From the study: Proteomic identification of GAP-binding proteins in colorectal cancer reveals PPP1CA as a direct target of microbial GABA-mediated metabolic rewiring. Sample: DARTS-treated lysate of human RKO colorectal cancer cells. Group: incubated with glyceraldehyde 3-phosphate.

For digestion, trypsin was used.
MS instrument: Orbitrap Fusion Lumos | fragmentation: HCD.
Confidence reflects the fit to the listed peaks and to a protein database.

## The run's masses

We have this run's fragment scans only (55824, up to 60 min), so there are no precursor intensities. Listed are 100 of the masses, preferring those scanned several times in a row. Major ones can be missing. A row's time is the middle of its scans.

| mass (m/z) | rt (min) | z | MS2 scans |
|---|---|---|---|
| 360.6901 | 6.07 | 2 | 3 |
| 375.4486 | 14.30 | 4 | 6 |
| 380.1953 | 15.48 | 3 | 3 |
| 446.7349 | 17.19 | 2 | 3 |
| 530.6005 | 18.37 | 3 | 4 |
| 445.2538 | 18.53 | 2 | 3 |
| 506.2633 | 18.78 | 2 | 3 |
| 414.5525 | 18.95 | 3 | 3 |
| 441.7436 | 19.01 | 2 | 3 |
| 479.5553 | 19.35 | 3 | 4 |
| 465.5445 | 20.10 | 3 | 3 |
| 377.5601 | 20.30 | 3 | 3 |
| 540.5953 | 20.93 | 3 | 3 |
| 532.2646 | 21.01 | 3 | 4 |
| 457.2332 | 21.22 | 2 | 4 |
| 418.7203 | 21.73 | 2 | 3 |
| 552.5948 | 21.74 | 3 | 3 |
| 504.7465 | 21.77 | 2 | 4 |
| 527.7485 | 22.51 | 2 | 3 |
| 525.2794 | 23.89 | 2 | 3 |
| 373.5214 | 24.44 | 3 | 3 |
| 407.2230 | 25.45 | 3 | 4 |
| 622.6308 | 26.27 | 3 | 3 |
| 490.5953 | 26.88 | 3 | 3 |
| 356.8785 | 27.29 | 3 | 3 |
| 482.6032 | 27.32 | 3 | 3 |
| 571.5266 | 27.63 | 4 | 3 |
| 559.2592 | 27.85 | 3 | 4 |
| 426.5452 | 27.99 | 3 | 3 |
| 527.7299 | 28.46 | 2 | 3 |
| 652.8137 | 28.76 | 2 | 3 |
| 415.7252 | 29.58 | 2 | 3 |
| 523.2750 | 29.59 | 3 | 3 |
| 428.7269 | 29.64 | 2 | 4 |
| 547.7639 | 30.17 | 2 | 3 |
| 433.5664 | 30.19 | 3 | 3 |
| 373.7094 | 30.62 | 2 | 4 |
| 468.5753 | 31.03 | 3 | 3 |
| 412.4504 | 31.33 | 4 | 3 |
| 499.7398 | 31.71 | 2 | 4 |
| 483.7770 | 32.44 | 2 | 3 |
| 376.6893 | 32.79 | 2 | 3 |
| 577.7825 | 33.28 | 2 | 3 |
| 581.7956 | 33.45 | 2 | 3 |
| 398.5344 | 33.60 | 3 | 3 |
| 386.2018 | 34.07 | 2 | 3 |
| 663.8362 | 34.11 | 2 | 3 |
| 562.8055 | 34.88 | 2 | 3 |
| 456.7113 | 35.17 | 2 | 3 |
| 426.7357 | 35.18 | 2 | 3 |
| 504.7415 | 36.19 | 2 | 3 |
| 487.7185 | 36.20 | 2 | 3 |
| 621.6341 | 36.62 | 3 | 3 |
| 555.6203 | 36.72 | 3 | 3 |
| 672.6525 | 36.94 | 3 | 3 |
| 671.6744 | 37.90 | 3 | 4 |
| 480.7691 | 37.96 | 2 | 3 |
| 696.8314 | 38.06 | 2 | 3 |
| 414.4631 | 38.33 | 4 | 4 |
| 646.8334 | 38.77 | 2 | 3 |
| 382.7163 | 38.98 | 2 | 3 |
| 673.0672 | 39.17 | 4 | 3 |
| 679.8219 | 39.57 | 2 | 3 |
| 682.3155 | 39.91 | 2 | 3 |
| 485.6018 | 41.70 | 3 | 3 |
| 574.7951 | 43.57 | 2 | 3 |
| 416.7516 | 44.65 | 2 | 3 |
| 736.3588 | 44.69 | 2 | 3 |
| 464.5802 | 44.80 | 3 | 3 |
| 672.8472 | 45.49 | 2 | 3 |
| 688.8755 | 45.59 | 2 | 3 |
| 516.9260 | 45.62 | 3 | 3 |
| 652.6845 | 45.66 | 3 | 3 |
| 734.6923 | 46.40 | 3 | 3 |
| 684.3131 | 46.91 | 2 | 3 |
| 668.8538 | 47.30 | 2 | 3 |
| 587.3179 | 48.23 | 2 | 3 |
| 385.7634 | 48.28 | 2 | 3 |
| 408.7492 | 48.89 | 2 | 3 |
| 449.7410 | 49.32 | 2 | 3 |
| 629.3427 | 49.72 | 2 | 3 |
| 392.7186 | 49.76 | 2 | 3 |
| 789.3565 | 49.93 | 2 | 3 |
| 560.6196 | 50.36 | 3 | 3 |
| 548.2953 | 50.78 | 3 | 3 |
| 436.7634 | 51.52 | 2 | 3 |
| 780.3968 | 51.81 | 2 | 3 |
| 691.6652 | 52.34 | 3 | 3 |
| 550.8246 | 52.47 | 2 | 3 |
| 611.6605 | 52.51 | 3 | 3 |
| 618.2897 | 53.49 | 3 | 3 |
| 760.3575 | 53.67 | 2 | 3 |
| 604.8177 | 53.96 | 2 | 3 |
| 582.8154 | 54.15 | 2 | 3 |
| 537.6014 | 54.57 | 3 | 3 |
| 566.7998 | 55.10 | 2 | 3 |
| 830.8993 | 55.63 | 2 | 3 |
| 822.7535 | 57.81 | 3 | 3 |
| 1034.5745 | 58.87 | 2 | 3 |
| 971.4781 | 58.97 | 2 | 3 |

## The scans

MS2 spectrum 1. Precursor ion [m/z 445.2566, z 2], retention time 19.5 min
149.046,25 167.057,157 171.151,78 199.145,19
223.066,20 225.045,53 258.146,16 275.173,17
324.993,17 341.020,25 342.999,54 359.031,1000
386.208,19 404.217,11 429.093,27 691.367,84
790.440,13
Proposed sequence: VVSSIEQK 0.99
From: 14-3-3 protein zeta/delta (YWHAZ, P63104)
Fragment matches: 171.151 (a2), 199.145 (b2), 258.146 (y2-NH3), 275.173 (y2), 386.208 (y3-H2O), 404.217 (y3), 691.367 (y6), 790.440 (y7)

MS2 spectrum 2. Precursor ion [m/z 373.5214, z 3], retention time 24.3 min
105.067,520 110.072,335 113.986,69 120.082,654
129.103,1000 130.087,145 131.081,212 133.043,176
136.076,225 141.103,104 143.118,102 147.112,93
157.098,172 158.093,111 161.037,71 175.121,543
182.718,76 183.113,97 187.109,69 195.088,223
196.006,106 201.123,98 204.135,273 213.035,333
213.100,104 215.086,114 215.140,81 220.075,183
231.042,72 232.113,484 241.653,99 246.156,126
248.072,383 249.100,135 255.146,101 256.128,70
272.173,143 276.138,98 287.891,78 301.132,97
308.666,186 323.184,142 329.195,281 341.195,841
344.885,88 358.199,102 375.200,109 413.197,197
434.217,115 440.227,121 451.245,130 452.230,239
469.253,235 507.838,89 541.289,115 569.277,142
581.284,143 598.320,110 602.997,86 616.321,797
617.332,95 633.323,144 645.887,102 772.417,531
Proposed sequence: SC[Carbamidomethyl]VGVFQHGK 0.99
From: Heat shock cognate 71 kDa protein (HSPA8, P11142) (or a close relative)
Fragment matches: 110.072 (Imm-H), 120.082 (Imm-F), 129.103 (y1-H2O), 130.087 (y1-NH3), 133.043 (Imm-C(cam)), 147.112 (y1), 187.109 (y2-NH3), 204.135 (y2), 220.075 (a2), 248.072 (b2), 308.666 (y5++), 323.184 (y3-H2O), 341.195 (y3), 358.199 (y6++), 413.197 (internal-FQH), 451.245 (y4-H2O), 452.230 (y4-NH3), 469.253 (y4), 616.321 (y5), 772.417 (y7)

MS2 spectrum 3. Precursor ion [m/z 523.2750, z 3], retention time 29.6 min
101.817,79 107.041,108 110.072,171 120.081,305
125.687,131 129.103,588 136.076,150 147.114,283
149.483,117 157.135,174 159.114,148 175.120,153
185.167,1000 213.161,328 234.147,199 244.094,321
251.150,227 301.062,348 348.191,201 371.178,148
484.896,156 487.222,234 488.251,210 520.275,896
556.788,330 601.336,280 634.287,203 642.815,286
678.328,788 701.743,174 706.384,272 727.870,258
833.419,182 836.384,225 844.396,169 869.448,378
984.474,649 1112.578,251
Proposed sequence: IVAD[Carbamidomethyl]KDYSVTANSK 0.85; none of these 0.15
From: L-lactate dehydrogenase B chain (LDHB, P07195)
Fragment matches: 129.103 (y1-H2O), 136.076 (Imm-Y), 147.114 (y1), 185.167 (a2), 213.161 (b2), 234.147 (y2), 244.094 (internal-AD[Carbamidomethyl]), 348.191 (y3), 487.222 (internal-AD[Carbamidomethyl]KD), 520.275 (y5), 556.788 (y10++), 601.336 (y6-H2O), 634.287 (y11-NH3++), 642.815 (y11++), 678.328 (y12++), 706.384 (y7), 727.870 (y13++), 869.448 (y8), 984.474 (y9), 1112.578 (y10)

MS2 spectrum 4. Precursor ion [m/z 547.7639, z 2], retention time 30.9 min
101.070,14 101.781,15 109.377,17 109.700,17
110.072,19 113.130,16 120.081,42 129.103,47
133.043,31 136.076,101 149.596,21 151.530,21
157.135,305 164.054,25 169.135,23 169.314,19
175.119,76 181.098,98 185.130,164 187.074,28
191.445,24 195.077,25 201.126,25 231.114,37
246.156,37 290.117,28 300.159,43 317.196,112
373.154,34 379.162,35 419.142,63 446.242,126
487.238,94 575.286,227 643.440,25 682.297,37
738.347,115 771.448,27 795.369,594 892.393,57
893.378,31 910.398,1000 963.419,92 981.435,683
Proposed sequence: IADGYEQ[Deamidated]AAR 0.99
From: T-complex protein 1 subunit epsilon (CCT5, P48643)
Fragment matches: 136.076 (Imm-Y), 157.135 (a2), 175.119 (y1), 185.130 (b2), 187.074 (internal-AD), 246.156 (y2), 300.159 (b3), 317.196 (y3), 446.242 (y4), 575.286 (y5), 738.347 (y6), 795.369 (y7), 892.393 (y8-H2O), 893.378 (y8-NH3), 910.398 (y8), 963.419 (y9-H2O), 981.435 (y9)

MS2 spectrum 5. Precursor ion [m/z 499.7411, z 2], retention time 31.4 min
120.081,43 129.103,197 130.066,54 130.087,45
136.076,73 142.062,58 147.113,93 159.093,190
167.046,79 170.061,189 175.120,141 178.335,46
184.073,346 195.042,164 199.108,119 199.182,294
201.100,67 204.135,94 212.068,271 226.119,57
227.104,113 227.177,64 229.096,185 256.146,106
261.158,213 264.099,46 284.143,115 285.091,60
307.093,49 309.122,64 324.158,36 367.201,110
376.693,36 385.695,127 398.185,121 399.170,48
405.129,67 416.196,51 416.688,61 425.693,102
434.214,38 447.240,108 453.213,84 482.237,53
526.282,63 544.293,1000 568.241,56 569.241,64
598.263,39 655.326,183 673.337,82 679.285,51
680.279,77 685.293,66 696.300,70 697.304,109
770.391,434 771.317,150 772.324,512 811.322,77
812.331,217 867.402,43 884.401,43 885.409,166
Proposed sequence: NNPEPWNK 0.99
From: Cytochrome c oxidase subunit NDUFA4 (NDUFA4, O00483)
Fragment matches: 129.103 (y1-H2O), 130.087 (y1-NH3), 147.113 (y1), 159.093 (Imm-W), 201.100 (a2), 212.068 (b2-NH3), 229.096 (b2), 261.158 (y2), 309.122 (b3-NH3), 324.158 (internal-PEP), 376.693 (y6-H2O++), 385.695 (y6++), 398.185 (internal-PWN), 447.240 (y3), 526.282 (y4-H2O), 544.293 (y4), 655.326 (y5-H2O), 673.337 (y5), 770.391 (y6), 867.402 (y7-NH3)

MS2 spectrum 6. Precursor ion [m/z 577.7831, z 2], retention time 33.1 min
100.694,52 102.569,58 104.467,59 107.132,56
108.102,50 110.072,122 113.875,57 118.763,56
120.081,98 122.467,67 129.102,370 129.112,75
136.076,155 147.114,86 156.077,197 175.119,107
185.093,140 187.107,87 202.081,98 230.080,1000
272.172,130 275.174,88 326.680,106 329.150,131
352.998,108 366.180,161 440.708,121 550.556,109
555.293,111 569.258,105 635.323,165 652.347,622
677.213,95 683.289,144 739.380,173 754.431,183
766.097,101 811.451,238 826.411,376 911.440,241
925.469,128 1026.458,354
Proposed sequence: DNVSSPGGATIH 0.99
From: Pyrroline-5-carboxylate reductase 1, mitochondrial (PYCR1, P32322)
Fragment matches: 110.072 (Imm-H), 156.077 (y1), 185.093 (internal-SP), 187.107 (internal-VS), 202.081 (a2), 230.080 (b2), 326.680 (y7++), 329.150 (b3), 555.293 (y6), 652.347 (y7), 739.380 (y8), 826.411 (y9), 925.469 (y10)

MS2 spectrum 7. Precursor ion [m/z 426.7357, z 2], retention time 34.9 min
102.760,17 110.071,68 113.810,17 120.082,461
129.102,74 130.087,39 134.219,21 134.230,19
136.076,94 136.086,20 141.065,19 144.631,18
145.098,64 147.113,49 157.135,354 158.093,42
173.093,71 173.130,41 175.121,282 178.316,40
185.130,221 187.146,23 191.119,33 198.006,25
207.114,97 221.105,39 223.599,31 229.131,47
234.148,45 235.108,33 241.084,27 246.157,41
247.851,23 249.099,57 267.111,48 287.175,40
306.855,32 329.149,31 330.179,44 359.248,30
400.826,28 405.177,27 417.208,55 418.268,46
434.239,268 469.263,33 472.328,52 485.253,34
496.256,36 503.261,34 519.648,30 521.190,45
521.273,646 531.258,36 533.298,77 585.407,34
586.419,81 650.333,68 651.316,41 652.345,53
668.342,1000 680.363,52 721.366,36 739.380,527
Proposed sequence: LAFSSTAR 0.99
From: Mitochondrial-processing peptidase subunit alpha (PMPCA, Q10713)
Fragment matches: 120.082 (Imm-F), 145.098 (internal-TA-CO), 157.135 (a2), 158.093 (y1-NH3), 173.093 (internal-TA), 175.121 (y1), 185.130 (b2), 207.114 (internal-FS-CO), 229.131 (y2-NH3), 235.108 (internal-FS), 246.157 (y2), 330.179 (y3-NH3), 434.239 (y4), 503.261 (y5-H2O), 521.273 (y5), 650.333 (y6-H2O), 651.316 (y6-NH3), 668.342 (y6), 721.366 (y7-H2O), 739.380 (y7)

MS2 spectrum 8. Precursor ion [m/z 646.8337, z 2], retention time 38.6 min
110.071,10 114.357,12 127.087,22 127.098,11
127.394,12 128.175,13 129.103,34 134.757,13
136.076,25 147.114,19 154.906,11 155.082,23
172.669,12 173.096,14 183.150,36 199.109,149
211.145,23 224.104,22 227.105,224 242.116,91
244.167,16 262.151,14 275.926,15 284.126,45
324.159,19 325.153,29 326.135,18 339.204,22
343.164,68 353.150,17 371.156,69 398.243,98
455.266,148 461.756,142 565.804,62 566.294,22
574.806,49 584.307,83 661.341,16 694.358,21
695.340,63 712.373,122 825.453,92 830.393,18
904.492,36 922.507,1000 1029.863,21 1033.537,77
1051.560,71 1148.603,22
Proposed sequence: SGPEPLQEGPGPK 0.99
From: Isoform 3 of Coronin-7 (CORO7, P57737-3) (or a close relative)
Fragment matches: 127.087 (internal-GP-CO), 129.103 (y1-H2O), 147.114 (y1), 155.082 (internal-GP), 183.150 (internal-PL-CO), 199.109 (internal-PE-CO), 211.145 (internal-PL), 224.104 (b3-H2O), 227.105 (internal-PE), 242.116 (b3), 244.167 (y2), 284.126 (internal-GPE), 324.159 (internal-PEP), 339.204 (internal-PLQ), 343.164 (a4), 353.150 (b4-H2O), 371.156 (b4), 398.243 (y4), 455.266 (y5), 461.756 (y9++), 565.804 (y11-H2O++), 566.294 (y6-H2O), 574.806 (y11++), 584.307 (y6), 694.358 (y7-H2O), 695.340 (y7-NH3), 712.373 (y7), 825.453 (y8), 904.492 (y9-H2O), 922.507 (y9), 1033.537 (y10-H2O), 1148.603 (y11)

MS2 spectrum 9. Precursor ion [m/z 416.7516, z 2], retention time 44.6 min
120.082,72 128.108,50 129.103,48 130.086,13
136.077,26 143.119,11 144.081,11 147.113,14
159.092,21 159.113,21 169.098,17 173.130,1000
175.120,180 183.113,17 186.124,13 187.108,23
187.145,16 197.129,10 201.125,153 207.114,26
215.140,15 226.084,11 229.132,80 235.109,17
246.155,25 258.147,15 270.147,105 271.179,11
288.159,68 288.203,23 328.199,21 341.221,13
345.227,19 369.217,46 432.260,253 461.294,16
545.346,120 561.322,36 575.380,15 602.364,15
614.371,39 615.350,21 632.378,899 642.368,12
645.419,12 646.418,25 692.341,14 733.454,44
Proposed sequence: SISISVAR 0.99
From: Keratin, type II cytoskeletal 1 (KRT1, P04264) (or a close relative), a common contaminant
Fragment matches: 159.113 (internal-SV-CO), 169.098 (internal-SV-H2O), 173.130 (a2), 175.120 (y1), 183.113 (b2-H2O), 187.108 (internal-SV), 201.125 (b2), 229.132 (y2-NH3), 246.155 (y2), 258.147 (internal-SVA), 270.147 (b3-H2O), 288.159 (b3), 328.199 (y3-NH3), 345.227 (y3), 432.260 (y4), 545.346 (y5), 614.371 (y6-H2O), 615.350 (y6-NH3), 632.378 (y6)

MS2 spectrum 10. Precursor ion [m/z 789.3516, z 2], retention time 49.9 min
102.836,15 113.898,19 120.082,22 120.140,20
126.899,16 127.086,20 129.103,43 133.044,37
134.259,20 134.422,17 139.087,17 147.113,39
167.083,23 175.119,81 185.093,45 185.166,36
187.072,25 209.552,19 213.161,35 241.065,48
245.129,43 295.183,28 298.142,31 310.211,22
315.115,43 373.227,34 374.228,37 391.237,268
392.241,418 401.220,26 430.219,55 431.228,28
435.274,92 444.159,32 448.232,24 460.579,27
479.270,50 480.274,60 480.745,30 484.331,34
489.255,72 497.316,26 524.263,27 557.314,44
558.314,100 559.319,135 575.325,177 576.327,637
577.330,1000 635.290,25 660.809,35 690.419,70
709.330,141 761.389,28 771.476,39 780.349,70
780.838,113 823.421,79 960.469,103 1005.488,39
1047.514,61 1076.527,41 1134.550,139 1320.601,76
Proposed sequence: C[Carbamidomethyl]PGESSHIC[Carbamidomethyl]DFIR 0.99
From: Palmitoyl-protein thioesterase 1 (PPT1, P50897)
Fragment matches: 120.082 (Imm-F), 133.044 (a1), 175.119 (y1), 315.115 (b3), 435.274 (y3), 444.159 (b4), 480.745 (y7++), 524.263 (y8++), 660.809 (y11++), 709.330 (y12++), 780.349 (precursor-H2O++), 780.838 (precursor-NH3++), 823.421 (y6), 960.469 (y7), 1047.514 (y8), 1134.550 (y9), 1320.601 (y11)

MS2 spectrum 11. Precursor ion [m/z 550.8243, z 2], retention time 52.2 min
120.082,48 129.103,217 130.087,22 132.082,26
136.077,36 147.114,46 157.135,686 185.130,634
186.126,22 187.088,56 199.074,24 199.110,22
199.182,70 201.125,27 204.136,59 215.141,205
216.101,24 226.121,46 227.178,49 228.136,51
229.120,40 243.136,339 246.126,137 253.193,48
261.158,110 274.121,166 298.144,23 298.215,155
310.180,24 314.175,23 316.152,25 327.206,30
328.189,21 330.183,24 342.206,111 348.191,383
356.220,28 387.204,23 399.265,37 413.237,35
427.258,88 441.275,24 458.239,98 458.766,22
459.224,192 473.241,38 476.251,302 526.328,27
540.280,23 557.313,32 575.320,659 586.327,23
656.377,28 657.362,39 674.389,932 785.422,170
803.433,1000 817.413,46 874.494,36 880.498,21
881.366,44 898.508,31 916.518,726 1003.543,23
Proposed sequence: ALLEVVQSGGK 0.99
From: Proteasome subunit alpha type-7 (PSMA7, O14818) (or a close relative)
Fragment matches: 129.103 (y1-H2O), 130.087 (y1-NH3), 147.114 (y1), 157.135 (a2), 185.130 (b2), 186.126 (y2-H2O), 199.182 (internal-LL-CO), 201.125 (internal-EV-CO), 204.136 (y2), 215.141 (internal-LE-CO), 216.101 (internal-QS), 227.178 (internal-LL), 228.136 (internal-VQ), 229.120 (internal-EV), 243.136 (internal-LE), 261.158 (y3), 298.215 (b3), 310.180 (internal-EVV-H2O), 327.206 (internal-VVQ), 328.189 (internal-EVV), 330.183 (y4-H2O), 342.206 (internal-LEV), 348.191 (y4), 356.220 (internal-LLE), 399.265 (a4), 427.258 (b4), 441.275 (internal-LEVV), 458.239 (y5-H2O), 458.766 (y9++), 459.224 (y5-NH3), 476.251 (y5), 526.328 (b5), 557.313 (y6-H2O), 575.320 (y6), 656.377 (y7-H2O), 657.362 (y7-NH3), 674.389 (y7), 785.422 (y8-H2O), 803.433 (y8), 898.508 (y9-H2O), 916.518 (y9)

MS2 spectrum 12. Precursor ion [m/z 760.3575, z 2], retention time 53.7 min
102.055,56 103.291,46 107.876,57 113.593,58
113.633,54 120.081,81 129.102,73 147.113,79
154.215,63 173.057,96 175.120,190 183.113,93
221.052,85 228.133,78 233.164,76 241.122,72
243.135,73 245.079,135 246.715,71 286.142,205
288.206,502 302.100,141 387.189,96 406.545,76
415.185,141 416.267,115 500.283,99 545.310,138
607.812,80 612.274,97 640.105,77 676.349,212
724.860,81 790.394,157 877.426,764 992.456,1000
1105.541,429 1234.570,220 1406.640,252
Proposed sequence: IGDELDSNMELQR 0.90
From: Apoptosis regulator BAX (BAX, Q07812)
Fragment matches: 102.055 (Imm-E), 173.057 (internal-GD), 175.120 (y1), 243.135 (internal-EL), 245.079 (internal-DE), 286.142 (b3), 302.100 (internal-GDE), 387.189 (y6-NH3++), 415.185 (b4), 416.267 (y3), 545.310 (y4), 676.349 (y5), 790.394 (y6), 877.426 (y7), 992.456 (y8), 1105.541 (y9), 1234.570 (y10), 1406.640 (y12)

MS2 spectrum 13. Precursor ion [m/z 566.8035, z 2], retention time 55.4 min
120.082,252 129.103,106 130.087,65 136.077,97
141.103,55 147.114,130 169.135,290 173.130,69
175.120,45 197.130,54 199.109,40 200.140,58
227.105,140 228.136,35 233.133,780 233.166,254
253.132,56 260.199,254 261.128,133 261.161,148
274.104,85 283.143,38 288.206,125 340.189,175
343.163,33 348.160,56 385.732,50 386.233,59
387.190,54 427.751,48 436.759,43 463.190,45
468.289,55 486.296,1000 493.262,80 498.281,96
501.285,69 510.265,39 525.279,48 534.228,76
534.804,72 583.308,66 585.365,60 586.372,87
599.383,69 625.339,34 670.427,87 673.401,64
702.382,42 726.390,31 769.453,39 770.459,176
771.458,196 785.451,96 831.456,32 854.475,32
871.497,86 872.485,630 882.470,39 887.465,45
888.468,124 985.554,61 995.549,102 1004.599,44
Proposed sequence: M[Oxidation]ISDAIPELK 0.99
From: Malate dehydrogenase, mitochondrial (MDH2, P40926)
Fragment matches: 129.103 (y1-H2O), 130.087 (y1-NH3), 147.114 (y1), 197.130 (b2-CH4SO), 199.109 (internal-PE-CO), 227.105 (internal-PE), 233.133 (a2), 260.199 (y2), 261.128 (b2), 274.104 (internal-SDA), 340.189 (internal-IPE), 348.160 (b3), 387.190 (internal-ISDA), 463.190 (b4), 468.289 (y4-H2O), 486.296 (y4), 534.228 (b5), 534.804 (precursor-CH4SO++), 599.383 (y5), 670.427 (y6), 785.451 (y7), 854.475 (y8-H2O), 872.485 (y8), 985.554 (y9)

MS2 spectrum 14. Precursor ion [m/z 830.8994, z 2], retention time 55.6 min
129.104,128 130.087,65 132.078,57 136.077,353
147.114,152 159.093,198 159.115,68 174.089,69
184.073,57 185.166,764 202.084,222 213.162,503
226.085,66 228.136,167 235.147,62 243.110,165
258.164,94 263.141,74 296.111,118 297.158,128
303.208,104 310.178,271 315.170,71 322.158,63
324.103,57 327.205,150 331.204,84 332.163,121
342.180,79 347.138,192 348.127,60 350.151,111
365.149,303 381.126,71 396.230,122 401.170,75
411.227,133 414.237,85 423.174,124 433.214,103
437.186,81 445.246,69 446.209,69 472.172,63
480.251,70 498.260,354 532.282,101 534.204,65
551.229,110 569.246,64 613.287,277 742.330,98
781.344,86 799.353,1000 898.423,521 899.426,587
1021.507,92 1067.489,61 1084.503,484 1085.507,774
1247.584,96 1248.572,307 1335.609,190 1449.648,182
Proposed sequence: VLNSYWVGEDSTYK 0.99
From: Large ribosomal subunit protein eL15 (RPL15, P61313)
Fragment matches: 129.104 (y1-H2O), 130.087 (y1-NH3), 136.077 (Imm-Y), 147.114 (y1), 159.093 (Imm-W), 174.089 (internal-NS-CO), 184.073 (internal-NS-H2O), 185.166 (a2), 202.084 (internal-NS), 213.162 (b2), 228.136 (internal-LN), 297.158 (internal-LNS-H2O), 310.178 (y2), 315.170 (internal-LNS), 322.158 (internal-YW-CO), 327.205 (b3), 347.138 (internal-NSY-H2O), 350.151 (internal-YW), 365.149 (internal-NSY), 396.230 (b4-H2O), 401.170 (internal-VGED), 411.227 (y3), 414.237 (b4), 437.186 (internal-SYW), 480.251 (y4-H2O), 498.260 (y4), 551.229 (internal-NSYW), 613.287 (y5), 742.330 (y6), 781.344 (y7-H2O), 799.353 (y7), 898.423 (y8), 899.426 (y8 13C), 1084.503 (y9)

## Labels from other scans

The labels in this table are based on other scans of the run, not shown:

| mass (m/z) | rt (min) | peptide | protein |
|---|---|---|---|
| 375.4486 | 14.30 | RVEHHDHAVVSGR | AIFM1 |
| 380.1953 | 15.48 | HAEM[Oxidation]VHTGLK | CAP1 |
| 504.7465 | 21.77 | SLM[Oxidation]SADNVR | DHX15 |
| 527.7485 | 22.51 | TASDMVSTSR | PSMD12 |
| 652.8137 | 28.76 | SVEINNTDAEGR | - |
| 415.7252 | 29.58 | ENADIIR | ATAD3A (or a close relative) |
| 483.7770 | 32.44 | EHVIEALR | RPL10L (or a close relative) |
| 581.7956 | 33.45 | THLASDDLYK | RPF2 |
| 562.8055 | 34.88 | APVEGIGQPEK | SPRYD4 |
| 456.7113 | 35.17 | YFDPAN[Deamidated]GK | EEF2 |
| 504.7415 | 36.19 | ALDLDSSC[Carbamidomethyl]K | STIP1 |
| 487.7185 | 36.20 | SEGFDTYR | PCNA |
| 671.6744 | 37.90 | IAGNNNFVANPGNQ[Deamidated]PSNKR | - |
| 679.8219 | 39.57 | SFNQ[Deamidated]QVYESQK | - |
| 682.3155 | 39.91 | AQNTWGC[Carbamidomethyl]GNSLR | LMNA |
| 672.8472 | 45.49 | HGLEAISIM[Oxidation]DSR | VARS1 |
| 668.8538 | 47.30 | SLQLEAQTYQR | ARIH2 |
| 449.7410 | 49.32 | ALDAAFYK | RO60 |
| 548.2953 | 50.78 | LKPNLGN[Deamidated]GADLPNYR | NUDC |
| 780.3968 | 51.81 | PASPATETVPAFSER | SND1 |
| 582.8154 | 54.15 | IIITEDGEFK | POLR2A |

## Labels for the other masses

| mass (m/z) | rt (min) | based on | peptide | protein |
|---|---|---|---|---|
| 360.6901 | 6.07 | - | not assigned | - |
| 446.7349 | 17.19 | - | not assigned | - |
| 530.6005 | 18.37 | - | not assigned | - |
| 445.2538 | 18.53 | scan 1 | VVSSIEQK | YWHAZ |
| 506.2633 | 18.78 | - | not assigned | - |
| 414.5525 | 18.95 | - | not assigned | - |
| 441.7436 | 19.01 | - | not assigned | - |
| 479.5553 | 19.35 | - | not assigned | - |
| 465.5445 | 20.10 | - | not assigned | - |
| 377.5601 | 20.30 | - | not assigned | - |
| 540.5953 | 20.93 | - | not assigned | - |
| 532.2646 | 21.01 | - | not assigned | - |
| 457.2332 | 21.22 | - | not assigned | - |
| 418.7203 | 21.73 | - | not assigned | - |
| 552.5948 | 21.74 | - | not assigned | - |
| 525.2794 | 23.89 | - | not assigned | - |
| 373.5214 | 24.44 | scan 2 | SC[Carbamidomethyl]VGVFQHGK | HSPA8 (or a close relative) |
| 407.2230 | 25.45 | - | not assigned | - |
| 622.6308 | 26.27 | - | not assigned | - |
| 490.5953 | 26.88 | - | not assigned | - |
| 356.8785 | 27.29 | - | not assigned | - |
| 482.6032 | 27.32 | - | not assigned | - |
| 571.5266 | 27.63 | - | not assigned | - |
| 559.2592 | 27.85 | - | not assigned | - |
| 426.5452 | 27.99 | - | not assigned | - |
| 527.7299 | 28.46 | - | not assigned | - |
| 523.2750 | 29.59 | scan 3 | IVAD[Carbamidomethyl]KDYSVTANSK | LDHB |
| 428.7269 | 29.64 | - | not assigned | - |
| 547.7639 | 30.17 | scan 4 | IADGYEQ[Deamidated]AAR | CCT5 |
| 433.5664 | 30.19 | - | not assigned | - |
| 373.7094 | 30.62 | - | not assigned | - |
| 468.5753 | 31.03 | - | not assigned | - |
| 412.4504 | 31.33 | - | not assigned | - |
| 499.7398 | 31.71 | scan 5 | NNPEPWNK | NDUFA4 |
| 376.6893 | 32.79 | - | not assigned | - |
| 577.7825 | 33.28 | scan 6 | DNVSSPGGATIH | PYCR1 |
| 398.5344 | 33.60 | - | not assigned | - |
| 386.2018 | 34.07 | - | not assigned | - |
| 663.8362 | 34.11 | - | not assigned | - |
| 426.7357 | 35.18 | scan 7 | LAFSSTAR | PMPCA |
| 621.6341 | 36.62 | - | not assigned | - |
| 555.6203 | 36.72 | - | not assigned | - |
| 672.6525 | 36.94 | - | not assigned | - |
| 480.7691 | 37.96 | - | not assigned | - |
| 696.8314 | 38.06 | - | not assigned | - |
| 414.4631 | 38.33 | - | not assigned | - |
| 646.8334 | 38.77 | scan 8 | SGPEPLQEGPGPK | CORO7 (or a close relative) |
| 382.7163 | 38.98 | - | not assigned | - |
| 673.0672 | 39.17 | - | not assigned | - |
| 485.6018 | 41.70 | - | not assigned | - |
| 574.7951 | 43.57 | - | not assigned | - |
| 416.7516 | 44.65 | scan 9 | SISISVAR | KRT1 (or a close relative), a contaminant |
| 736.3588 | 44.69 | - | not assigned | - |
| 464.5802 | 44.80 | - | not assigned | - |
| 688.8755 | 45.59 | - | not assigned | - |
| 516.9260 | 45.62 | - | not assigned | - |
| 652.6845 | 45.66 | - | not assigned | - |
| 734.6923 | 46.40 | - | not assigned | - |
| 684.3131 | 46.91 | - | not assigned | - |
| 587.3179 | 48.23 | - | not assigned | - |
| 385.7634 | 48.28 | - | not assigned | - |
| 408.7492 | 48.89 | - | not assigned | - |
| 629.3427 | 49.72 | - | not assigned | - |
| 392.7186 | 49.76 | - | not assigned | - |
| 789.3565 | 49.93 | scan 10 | C[Carbamidomethyl]PGESSHIC[Carbamidomethyl]DFIR | PPT1 |
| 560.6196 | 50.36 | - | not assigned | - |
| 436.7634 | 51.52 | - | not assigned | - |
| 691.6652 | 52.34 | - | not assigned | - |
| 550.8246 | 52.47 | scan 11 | ALLEVVQSGGK | PSMA7 (or a close relative) |
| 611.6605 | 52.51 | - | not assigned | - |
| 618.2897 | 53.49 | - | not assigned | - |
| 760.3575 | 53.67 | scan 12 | IGDELDSNMELQR | BAX |
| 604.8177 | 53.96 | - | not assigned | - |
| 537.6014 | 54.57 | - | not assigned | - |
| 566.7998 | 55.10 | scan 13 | M[Oxidation]ISDAIPELK | MDH2 |
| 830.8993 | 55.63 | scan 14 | VLNSYWVGEDSTYK | RPL15 |
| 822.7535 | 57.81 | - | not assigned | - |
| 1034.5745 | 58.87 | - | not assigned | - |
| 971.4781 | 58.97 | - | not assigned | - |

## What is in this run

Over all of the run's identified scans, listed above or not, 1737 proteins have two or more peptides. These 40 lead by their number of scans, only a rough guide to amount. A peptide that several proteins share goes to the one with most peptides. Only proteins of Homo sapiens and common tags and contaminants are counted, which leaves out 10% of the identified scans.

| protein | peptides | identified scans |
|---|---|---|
| Filamin-A (FLNA, P21333) | 80 | 96 |
| Actin, cytoplasmic 2 (ACTG1, P63261) (or a close relative) | 53 | 90 |
| DNA-dependent protein kinase catalytic subunit (PRKDC, P78527) | 75 | 84 |
| Endoplasmic reticulum chaperone BiP (HSPA5, P11021) | 53 | 78 |
| Protein disulfide-isomerase A3 (PDIA3, P30101) | 48 | 72 |
| Myosin-9 (MYH9, P35579) | 55 | 71 |
| Heat shock protein HSP 90-beta (HSP90AB1, P08238) | 53 | 65 |
| Alpha-actinin-4 (ACTN4, O43707) | 44 | 64 |
| Clathrin heavy chain 1 (CLTC, Q00610) | 50 | 62 |
| Glyceraldehyde-3-phosphate dehydrogenase (GAPDH, P04406) | 32 | 62 |
| Plectin (PLEC, Q15149) | 58 | 61 |
| Fatty acid synthase (FASN, P49327) | 55 | 61 |
| Stress-70 protein, mitochondrial (HSPA9, P38646) | 42 | 61 |
| Alpha-enolase (ENO1, P06733) | 38 | 61 |
| Elongation factor 2 (EEF2, P13639) | 39 | 59 |
| Filamin-B (FLNB, O75369) | 49 | 57 |
| Heat shock cognate 71 kDa protein (HSPA8, P11142) | 33 | 55 |
| Pyruvate kinase PKM (PKM, P14618) | 41 | 51 |
| Aspartate aminotransferase, mitochondrial (GOT2, P00505) | 29 | 45 |
| Cytoplasmic dynein 1 heavy chain 1 (DYNC1H1, Q14204) | 39 | 42 |
| Protein disulfide-isomerase A4 (PDIA4, P13667) | 30 | 41 |
| Phosphoglycerate kinase 1 (PGK1, P00558) | 29 | 40 |
| Fructose-bisphosphate aldolase A (ALDOA, P04075) | 25 | 39 |
| Protein disulfide-isomerase (P4HB, P07237) | 32 | 38 |
| Plastin-2 (LCP1, P13796) | 32 | 38 |
| X-ray repair cross-complementing protein 6 (XRCC6, P12956) | 29 | 38 |
| Heat shock 70 kDa protein 4 (HSPA4, P34932) | 28 | 37 |
| X-ray repair cross-complementing protein 5 (XRCC5, P13010) | 27 | 34 |
| Trypsin (P00761, Sus scrofa), a common contaminant | 10 | 34 |
| Calreticulin (CALR, P27797) | 28 | 33 |
| Trifunctional enzyme subunit alpha, mitochondrial (HADHA, P40939) | 26 | 33 |
| L-lactate dehydrogenase A chain (LDHA, P00338) | 22 | 33 |
| Albumin (ALB, P02769, Bos taurus), a common contaminant | 30 | 32 |
| 26S proteasome non-ATPase regulatory subunit 2 (PSMD2, Q13200) | 29 | 32 |
| Calnexin (CANX, P27824) | 26 | 32 |
| Serine hydroxymethyltransferase, mitochondrial (SHMT2, P34897) | 24 | 32 |
| Glucose-6-phosphate isomerase (GPI, P06744) | 22 | 32 |
| Transitional endoplasmic reticulum ATPase (VCP, P55072) | 26 | 31 |
| L-lactate dehydrogenase B chain (LDHB, P07195) | 21 | 31 |
| Alpha-actinin-1 (ACTN1, P12814) | 20 | 31 |